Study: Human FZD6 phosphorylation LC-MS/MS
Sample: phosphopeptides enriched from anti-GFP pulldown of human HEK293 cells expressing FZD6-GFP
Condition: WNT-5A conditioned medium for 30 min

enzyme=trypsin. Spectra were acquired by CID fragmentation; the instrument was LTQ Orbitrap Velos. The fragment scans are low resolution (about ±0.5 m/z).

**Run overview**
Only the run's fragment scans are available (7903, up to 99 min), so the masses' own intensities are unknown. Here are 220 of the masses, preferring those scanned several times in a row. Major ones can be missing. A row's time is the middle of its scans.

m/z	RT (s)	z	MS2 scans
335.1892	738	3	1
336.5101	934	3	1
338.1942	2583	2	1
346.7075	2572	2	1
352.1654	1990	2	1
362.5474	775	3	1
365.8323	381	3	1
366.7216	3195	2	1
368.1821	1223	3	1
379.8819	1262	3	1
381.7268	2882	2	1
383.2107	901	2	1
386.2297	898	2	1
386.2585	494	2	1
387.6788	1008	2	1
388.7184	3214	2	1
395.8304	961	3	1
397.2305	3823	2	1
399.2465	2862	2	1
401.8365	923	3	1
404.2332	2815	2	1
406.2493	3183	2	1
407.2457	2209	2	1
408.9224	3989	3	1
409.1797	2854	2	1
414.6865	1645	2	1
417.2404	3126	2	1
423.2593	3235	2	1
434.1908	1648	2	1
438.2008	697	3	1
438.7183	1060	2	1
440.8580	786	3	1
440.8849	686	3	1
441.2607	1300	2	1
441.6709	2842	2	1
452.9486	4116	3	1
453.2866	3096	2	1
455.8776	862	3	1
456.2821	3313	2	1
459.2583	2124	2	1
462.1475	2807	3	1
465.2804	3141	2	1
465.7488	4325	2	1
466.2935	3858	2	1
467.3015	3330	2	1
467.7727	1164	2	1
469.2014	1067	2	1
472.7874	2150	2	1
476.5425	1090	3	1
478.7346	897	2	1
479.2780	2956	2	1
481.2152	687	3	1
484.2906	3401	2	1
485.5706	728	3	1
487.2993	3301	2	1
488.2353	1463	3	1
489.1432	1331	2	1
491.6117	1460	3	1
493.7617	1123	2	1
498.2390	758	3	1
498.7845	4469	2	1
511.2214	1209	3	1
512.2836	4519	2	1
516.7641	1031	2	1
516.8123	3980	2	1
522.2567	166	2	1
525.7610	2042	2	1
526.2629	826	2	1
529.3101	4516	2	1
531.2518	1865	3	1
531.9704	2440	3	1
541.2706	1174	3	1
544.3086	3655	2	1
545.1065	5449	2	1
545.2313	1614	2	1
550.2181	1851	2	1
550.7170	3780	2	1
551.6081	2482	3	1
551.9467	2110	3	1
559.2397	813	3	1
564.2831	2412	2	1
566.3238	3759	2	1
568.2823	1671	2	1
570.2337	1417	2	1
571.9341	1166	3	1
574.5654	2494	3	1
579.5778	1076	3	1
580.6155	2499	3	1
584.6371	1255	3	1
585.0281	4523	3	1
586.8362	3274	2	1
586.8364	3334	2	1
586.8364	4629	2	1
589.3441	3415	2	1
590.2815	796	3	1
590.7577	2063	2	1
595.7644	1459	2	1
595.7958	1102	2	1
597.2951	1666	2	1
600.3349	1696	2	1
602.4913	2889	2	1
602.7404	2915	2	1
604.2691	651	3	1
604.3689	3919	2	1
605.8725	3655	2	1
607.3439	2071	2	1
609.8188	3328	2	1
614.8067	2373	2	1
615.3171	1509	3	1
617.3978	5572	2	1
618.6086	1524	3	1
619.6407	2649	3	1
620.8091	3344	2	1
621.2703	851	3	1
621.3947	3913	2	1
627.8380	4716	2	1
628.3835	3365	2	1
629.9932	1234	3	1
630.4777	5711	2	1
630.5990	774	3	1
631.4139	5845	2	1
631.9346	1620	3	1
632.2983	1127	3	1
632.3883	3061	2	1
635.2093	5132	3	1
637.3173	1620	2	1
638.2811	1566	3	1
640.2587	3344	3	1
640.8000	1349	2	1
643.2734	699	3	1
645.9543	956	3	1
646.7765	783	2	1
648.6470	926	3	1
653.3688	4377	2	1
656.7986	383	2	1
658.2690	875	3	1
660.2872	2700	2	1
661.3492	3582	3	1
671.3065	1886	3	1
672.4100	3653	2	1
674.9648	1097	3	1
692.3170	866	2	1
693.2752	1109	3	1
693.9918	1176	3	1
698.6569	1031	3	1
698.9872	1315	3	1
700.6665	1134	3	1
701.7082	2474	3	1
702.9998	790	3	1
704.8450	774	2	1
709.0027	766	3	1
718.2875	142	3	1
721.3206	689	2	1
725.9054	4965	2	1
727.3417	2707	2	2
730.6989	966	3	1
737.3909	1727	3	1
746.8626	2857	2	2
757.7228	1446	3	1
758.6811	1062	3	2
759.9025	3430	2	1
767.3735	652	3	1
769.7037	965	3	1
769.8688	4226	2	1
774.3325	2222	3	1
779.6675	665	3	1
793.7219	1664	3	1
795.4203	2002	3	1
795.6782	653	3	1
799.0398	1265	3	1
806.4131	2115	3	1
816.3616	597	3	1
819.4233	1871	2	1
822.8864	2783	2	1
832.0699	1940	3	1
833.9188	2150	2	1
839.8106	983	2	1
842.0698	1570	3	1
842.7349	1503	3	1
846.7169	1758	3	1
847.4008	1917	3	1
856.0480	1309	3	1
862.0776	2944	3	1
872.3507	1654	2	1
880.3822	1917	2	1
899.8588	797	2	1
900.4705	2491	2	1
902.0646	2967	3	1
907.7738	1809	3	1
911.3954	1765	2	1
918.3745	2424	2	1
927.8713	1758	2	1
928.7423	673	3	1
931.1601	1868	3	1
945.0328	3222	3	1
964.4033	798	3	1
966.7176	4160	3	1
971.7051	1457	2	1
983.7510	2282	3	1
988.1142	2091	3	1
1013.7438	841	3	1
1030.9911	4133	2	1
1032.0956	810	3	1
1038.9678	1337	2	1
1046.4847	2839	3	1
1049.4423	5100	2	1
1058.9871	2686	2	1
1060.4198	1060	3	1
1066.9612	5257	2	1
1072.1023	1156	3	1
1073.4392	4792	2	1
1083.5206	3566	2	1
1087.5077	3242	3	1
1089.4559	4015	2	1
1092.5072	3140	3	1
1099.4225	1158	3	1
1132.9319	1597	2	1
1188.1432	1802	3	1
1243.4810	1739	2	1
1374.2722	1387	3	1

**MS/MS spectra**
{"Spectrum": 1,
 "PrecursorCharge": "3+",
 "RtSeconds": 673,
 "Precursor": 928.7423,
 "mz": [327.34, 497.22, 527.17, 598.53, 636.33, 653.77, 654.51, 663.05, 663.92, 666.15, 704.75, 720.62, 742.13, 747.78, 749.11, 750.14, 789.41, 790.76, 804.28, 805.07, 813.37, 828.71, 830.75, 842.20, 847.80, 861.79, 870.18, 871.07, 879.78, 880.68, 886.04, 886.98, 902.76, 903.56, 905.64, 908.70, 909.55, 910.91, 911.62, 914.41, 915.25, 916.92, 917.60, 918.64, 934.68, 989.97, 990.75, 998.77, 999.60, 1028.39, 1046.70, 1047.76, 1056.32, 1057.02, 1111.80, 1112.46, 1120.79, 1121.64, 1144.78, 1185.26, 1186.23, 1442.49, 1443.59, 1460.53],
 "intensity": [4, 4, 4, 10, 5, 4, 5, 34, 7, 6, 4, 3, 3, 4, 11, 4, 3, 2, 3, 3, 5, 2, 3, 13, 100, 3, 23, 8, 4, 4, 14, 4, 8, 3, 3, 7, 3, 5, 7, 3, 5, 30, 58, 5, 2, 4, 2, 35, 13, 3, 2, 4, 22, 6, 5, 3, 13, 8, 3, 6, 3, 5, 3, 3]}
Peptide: EDGNEEDKENQGDETQGQQPPQRR (0.99)
Source protein: Y-box-binding protein 1 (YBX1, P67809)
Fragment ions:
m/z 527.17: b5-H2O+
m/z 598.53: y10++
m/z 663.05: y11++
m/z 720.62: y12++
m/z 749.11: y13++
m/z 789.41: b7+
m/z 847.80: y22+++
m/z 870.18: y15++
m/z 886.04: y23+++
m/z 917.60: b8+
m/z 918.64: b8+ iso1
m/z 934.68: y16++
m/z 998.77: y17++
m/z 1028.39: b9-H2O+
m/z 1056.32: y18++
m/z 1120.79: y19++
m/z 1185.26: y20++
m/z 1442.49: b13-H2O+
m/z 1443.59: b13-H2O+ iso1
m/z 1460.53: b13+

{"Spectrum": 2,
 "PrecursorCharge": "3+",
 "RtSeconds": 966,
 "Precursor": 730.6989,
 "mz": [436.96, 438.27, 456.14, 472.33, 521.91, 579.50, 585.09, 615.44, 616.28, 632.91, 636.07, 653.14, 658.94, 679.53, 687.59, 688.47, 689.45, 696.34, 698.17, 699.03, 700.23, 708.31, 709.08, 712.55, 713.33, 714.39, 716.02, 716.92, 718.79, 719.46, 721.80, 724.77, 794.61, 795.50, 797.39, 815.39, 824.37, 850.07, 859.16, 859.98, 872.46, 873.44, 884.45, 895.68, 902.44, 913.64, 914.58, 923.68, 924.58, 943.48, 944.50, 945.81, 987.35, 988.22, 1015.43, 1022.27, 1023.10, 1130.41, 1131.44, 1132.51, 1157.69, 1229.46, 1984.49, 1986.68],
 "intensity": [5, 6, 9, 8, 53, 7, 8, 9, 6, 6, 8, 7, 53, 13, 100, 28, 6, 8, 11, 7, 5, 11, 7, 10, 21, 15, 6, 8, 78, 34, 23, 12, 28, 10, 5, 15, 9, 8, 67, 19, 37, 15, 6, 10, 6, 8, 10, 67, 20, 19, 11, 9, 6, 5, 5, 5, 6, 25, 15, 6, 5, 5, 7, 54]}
Peptide: ESKEEETSIDVAGKPNEVTK (0.99)
Source protein: Monocarboxylate transporter 1 (SLC16A1, P53985)
Fragment ions:
m/z 436.96: y8++
m/z 456.14: b4-H2O+
m/z 472.33: y9++
m/z 521.91: y10++
m/z 579.50: y11++
m/z 585.09: b5-H2O+
m/z 615.44: b11-H2O++ or b17+++
m/z 636.07: y12++
m/z 658.94: y18+++
m/z 679.53: y13++ or b13-H2O++
m/z 687.59: y6+ or y19+++
m/z 724.77: prec-H2O+++
m/z 794.61: y15++
m/z 797.39: y7-H2O+
m/z 815.39: y7+
m/z 859.16: y16++
m/z 872.46: y8+
m/z 873.44: y8+ iso1
m/z 902.44: b8-H2O+
m/z 913.64: b17-H2O++
m/z 914.58: y17-H2O++
m/z 923.68: y17++
m/z 943.48: y9+
m/z 944.50: y9+ iso1
m/z 987.35: y18++
m/z 1015.43: b9-H2O+
m/z 1130.41: b10-H2O+
m/z 1131.44: b10-H2O+ iso1
m/z 1157.69: y11+
m/z 1229.46: b11-H2O+

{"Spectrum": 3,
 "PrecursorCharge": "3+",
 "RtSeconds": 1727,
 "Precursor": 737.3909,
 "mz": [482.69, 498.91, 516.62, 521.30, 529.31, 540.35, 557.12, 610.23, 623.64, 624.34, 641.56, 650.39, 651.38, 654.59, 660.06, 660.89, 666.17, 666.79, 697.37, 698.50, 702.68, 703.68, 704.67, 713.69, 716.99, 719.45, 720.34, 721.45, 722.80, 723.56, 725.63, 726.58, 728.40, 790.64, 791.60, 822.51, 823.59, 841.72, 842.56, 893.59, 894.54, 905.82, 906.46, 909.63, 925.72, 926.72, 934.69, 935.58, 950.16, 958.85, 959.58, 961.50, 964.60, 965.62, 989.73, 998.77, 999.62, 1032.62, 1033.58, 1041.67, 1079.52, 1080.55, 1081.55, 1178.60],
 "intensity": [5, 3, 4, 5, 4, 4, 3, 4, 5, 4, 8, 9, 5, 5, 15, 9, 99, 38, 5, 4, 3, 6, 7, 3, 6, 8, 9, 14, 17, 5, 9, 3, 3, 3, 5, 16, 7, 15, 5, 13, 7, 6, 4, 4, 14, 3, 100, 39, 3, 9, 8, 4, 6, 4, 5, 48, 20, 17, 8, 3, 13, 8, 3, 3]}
Peptide: TLKGETTTEAVDAATAEKVFK (0.99)
Source protein: Immunoglobulin G-binding protein G (spg, P06654, Streptococcus sp.), a common contaminant
Fragment ions:
m/z 521.30: y4+
m/z 529.31: b5+
m/z 540.35: y10++
m/z 650.39: y5+
m/z 651.38: y5+ iso1
m/z 666.17: y19+++
m/z 721.45: y6+
m/z 822.51: y7+
m/z 823.59: y7+ iso1
m/z 841.72: y16++
m/z 893.59: y8+
m/z 894.54: y8+ iso1
m/z 909.63: b18++
m/z 925.72: y18-H2O++
m/z 934.69: y18++
m/z 958.85: b19++
m/z 961.50: b9+
m/z 964.60: y9+
m/z 965.62: y9+ iso1
m/z 998.77: y19++
m/z 1032.62: b10+ or b20++
m/z 1079.52: y10+
m/z 1080.55: y10+ iso1
m/z 1178.60: y11+

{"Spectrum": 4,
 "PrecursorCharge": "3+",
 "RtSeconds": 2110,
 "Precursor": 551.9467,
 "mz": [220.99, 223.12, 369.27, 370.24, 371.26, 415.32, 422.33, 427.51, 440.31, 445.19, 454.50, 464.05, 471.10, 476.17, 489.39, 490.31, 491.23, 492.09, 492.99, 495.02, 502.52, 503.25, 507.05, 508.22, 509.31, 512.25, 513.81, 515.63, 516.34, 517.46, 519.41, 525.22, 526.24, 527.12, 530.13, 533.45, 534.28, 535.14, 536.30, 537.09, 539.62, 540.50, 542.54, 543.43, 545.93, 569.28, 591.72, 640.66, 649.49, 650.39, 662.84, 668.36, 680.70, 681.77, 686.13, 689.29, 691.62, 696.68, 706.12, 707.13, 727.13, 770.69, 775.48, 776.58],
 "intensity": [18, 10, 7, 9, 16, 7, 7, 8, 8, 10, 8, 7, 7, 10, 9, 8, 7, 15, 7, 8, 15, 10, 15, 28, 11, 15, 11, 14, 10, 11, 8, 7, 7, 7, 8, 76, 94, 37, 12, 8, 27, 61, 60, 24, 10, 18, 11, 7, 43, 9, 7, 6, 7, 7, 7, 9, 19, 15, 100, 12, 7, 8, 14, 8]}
Peptide: NELDSLKDAVEHQR (0.99)
Source protein: Kinectin (KTN1, Q86UP2)
Fragment ions:
m/z 370.24: y6++
m/z 440.31: y3+
m/z 492.09: y8++
m/z 534.28: b10-H2O++
m/z 569.28: y4+
m/z 591.72: y10++
m/z 649.49: y11++
m/z 668.36: y5+
m/z 706.12: y12++
m/z 770.69: y13++

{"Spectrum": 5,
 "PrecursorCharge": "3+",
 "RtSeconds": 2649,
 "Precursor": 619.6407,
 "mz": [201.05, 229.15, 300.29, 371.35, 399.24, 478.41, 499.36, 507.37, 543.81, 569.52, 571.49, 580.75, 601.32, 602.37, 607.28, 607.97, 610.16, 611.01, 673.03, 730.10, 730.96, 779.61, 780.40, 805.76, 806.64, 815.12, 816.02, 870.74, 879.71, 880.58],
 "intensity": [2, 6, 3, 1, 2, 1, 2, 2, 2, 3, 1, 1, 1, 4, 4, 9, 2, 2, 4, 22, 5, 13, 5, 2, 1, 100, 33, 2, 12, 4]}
Peptide: VEAVNMAEGIIHDTETK (0.99)
Source protein: Stress-70 protein, mitochondrial (HSPA9, P38646)
Fragment ions:
m/z 201.05: a2+
m/z 229.15: b2+
m/z 300.29: b3+
m/z 507.37: y9++
m/z 607.28: y11++
m/z 673.03: y12++
m/z 730.10: y13++
m/z 779.61: y14++
m/z 815.12: y15++
m/z 879.71: y16++

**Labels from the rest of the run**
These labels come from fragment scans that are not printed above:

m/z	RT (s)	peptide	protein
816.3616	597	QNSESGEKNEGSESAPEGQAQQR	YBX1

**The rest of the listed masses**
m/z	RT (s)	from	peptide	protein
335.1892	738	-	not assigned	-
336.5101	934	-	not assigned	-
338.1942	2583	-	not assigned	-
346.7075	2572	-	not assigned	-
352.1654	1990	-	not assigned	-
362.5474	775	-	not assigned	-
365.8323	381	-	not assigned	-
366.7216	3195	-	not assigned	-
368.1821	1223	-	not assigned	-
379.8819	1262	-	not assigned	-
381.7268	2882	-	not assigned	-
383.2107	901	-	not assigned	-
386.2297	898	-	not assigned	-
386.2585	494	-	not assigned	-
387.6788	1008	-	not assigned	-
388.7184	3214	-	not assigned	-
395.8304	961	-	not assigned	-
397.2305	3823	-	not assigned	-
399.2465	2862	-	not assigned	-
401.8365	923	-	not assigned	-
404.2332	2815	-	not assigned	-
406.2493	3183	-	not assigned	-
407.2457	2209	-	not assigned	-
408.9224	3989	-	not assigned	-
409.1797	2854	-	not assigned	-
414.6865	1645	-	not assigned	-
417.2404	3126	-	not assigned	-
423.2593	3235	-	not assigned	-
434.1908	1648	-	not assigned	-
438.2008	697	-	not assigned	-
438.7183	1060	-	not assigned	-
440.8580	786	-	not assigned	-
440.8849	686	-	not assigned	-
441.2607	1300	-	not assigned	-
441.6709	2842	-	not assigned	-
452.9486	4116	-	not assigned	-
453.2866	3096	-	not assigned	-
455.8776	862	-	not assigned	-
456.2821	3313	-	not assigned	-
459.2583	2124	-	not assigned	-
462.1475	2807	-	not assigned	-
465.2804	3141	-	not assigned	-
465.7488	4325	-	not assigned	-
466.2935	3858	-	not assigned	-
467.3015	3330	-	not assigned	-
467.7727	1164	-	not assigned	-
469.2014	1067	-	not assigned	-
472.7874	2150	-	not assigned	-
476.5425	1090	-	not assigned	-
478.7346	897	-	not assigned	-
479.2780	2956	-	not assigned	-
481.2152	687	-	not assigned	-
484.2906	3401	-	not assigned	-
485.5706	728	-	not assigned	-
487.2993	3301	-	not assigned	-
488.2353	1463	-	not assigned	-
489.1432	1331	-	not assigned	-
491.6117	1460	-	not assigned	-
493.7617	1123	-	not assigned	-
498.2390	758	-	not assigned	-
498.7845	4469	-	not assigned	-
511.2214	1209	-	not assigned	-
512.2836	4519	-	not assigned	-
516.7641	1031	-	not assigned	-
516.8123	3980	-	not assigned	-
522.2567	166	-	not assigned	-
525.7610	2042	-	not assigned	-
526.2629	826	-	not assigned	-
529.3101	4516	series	probably a PEG-type polymer or detergent, in a series with steps of C2H4O	-
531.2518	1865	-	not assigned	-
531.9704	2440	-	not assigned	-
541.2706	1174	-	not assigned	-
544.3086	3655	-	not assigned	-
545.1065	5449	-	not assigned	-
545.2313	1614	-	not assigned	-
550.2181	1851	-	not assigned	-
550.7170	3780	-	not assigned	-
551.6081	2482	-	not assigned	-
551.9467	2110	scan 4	NELDSLKDAVEHQR	KTN1
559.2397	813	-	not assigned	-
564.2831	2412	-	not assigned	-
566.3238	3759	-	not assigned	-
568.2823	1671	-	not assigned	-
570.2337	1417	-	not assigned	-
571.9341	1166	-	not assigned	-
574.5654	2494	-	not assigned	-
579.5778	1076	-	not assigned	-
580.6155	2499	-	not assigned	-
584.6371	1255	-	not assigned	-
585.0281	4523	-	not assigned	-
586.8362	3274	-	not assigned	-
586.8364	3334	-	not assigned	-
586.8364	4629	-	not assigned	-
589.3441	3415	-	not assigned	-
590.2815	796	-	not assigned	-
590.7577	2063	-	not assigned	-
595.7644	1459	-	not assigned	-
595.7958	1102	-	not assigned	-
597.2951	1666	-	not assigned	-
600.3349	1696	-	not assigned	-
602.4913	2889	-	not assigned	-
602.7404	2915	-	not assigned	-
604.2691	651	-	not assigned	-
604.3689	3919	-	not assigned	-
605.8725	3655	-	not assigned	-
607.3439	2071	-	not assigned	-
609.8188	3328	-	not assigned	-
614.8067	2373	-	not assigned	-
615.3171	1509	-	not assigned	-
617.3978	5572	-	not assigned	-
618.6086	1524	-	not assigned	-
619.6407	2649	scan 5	VEAVNMAEGIIHDTETK	HSPA9
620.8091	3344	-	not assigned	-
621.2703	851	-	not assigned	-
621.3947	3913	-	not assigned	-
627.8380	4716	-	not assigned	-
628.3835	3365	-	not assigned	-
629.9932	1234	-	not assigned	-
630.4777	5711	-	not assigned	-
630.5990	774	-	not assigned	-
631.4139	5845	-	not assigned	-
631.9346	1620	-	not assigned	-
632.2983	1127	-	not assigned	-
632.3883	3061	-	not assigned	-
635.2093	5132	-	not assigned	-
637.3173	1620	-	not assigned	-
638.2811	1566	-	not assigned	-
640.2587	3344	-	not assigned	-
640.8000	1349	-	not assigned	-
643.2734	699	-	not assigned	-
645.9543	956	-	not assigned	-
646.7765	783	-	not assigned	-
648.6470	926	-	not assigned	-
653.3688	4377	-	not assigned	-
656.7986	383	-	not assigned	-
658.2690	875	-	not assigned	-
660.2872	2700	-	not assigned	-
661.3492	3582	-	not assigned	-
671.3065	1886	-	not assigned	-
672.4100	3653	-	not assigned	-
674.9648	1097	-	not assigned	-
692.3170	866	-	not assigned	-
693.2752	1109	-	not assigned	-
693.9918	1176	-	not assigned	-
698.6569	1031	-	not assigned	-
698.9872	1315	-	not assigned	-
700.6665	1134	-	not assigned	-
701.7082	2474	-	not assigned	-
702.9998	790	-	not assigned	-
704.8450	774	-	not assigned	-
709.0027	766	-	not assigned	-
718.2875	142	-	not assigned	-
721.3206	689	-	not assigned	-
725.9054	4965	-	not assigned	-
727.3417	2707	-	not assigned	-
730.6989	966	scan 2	ESKEEETSIDVAGKPNEVTK	SLC16A1
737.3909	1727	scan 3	TLKGETTTEAVDAATAEKVFK	spg of Streptococcus sp., a contaminant
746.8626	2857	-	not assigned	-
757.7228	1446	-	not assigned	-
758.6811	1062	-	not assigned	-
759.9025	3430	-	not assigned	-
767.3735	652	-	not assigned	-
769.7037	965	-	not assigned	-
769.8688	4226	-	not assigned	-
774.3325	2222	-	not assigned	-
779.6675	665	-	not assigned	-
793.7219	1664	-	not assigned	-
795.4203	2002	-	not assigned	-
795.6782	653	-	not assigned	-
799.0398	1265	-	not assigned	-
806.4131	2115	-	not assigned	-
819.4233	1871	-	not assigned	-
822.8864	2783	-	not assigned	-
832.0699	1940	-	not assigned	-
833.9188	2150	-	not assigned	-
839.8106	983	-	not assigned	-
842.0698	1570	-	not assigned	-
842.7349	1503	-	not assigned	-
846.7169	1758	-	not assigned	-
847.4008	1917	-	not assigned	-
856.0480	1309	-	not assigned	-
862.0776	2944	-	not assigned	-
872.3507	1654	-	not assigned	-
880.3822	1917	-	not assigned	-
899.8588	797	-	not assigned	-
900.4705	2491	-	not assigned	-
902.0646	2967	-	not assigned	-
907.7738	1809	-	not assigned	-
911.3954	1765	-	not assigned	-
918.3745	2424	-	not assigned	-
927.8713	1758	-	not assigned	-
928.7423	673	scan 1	EDGNEEDKENQGDETQGQQPPQRR	YBX1
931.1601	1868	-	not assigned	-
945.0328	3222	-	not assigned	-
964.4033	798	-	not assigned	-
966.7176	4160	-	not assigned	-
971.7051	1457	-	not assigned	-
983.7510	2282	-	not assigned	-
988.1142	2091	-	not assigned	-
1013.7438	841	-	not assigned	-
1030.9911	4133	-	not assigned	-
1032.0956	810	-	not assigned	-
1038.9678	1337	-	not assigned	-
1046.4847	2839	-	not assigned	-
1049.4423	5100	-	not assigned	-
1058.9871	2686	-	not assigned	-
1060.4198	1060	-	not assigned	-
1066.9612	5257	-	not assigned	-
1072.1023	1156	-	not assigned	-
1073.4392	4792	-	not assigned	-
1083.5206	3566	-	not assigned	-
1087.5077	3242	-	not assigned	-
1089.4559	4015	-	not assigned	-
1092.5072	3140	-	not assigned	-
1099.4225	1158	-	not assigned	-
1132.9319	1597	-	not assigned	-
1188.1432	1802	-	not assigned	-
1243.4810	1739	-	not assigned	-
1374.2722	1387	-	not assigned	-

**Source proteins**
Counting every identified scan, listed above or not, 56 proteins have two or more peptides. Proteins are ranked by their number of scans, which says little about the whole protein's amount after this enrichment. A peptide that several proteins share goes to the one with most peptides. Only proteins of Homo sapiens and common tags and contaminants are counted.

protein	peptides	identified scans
Immunoglobulin G-binding protein G (spg, P06654, Streptococcus sp.), a common contaminant	38	659
Y-box-binding protein 1 (YBX1, P67809)	5	42
Keratin, type II cytoskeletal 1 (KRT1, P04264), a common contaminant	24	34
Stress-70 protein, mitochondrial (HSPA9, P38646)	21	29
Trypsin (P00761, Sus scrofa), a common contaminant	7	28
Keratin, type I cytoskeletal 9 (KRT9, P35527), a common contaminant	14	27
Keratin, type I cytoskeletal 10 (KRT10, P13645), a common contaminant	17	24
Keratin, type II cytoskeletal 2 epidermal (KRT2, P35908), a common contaminant	14	18
Frizzled-6 (FZD6, O60353)	12	18
Heat shock 70 kDa protein 1A (HSPA1A, P0DMV8)	11	16
E3 ubiquitin-protein ligase TRIM21 (TRIM21, P19474)	11	16
Alpha-S1-casein (CSN1S1, P02662, Bos taurus), a common contaminant	5	13
Dermcidin (DCD, P81605), a common contaminant	7	9
Myb-binding protein 1A (MYBBP1A, Q9BQG0)	5	8
Keratin, type II cytoskeletal 5 (KRT5, P13647), a common contaminant	5	6
Heat shock cognate 71 kDa protein (HSPA8, P11142)	5	6
GrpE protein homolog 1, mitochondrial (GRPEL1, Q9HAV7)	2	6
Chymotrypsinogen A (P00766, Bos taurus), a common contaminant	4	5
Transducin-like enhancer protein 3 (TLE3, Q04726)	3	5
Tight junction protein 2 (TJP2, Q9UDY2)	3	5
Very-long-chain (3R)-3-hydroxyacyl-CoA dehydratase 3 (HACD3, Q9P035)	2	5
Actin, cytoplasmic 2 (ACTG1, P63261) (or a close relative)	4	4
Large ribosomal subunit protein P2 (RPLP2, P05387)	3	4
Kinectin (KTN1, Q86UP2)	3	4
Endoplasmic reticulum chaperone BiP (HSPA5, P11021)	3	4
Albumin (ALB, P02769, Bos taurus), a common contaminant	3	4
mRNA-decapping enzyme 1B (DCP1B, Q8IZD4)	3	3
Large ribosomal subunit protein eL6 (RPL6, Q02878)	3	3
Sodium/potassium-transporting ATPase subunit alpha-1 (ATP1A1, P05023)	3	3
Keratin, type II cytoskeletal 6A (KRT6A, P02538), a common contaminant	3	3
Tubulin alpha-1A chain (TUBA1A, Q71U36) (or a close relative)	3	3
Tubulin beta-4B chain (TUBB4B, P68371) (or a close relative)	2	3
Immunoglobulin kappa constant (IGKC, P01834) (or a close relative)	2	3
RNA-binding protein FUS (FUS, P35637)	2	3
26S proteasome non-ATPase regulatory subunit 2 (PSMD2, Q13200)	2	3
Bcl-2-associated transcription factor 1 (BCLAF1, Q9NYF8)	2	3
Ras GTPase-activating protein-binding protein 2 (G3BP2, Q9UN86)	2	2
Large ribosomal subunit protein eL18 (RPL18, Q07020)	2	2
Large ribosomal subunit protein uL30 (RPL7, P18124)	2	2
Unconventional myosin-IXb (MYO9B, Q13459)	2	2
Serine/arginine repetitive matrix protein 1 (SRRM1, Q8IYB3)	2	2
Serine/arginine repetitive matrix protein 2 (SRRM2, Q9UQ35)	2	2
Calmodulin-like protein 5 (CALML5, Q9NZT1), a common contaminant	2	2
Ubiquitin-ribosomal protein eL40 fusion protein (UBA52, P62987) (or a close relative)	2	2
Keratin, type I cytoskeletal 14 (KRT14, P02533), a common contaminant	2	2
Zinc-alpha-2-glycoprotein (AZGP1, P25311)	2	2
Desmoglein-1 (DSG1, Q02413), a common contaminant	2	2
Monocarboxylate transporter 1 (SLC16A1, P53985)	2	2
Nucleophosmin (NPM1, P06748)	2	2
Centrosome-associated protein 350 (CEP350, Q5VT06)	2	2
Kelch-like protein 22 (KLHL22, Q53GT1)	2	2
Galectin-3-binding protein (LGALS3BP, Q08380)	2	2
Filaggrin (FLG, P20930), a common contaminant	2	2
Protein phosphatase 1G (PPM1G, O15355)	2	2
Green fluorescent protein (GFP, P42212, Aequorea victoria)	2	2
Complement C3 (C3, Q2UVX4, Bos taurus), a common contaminant	2	2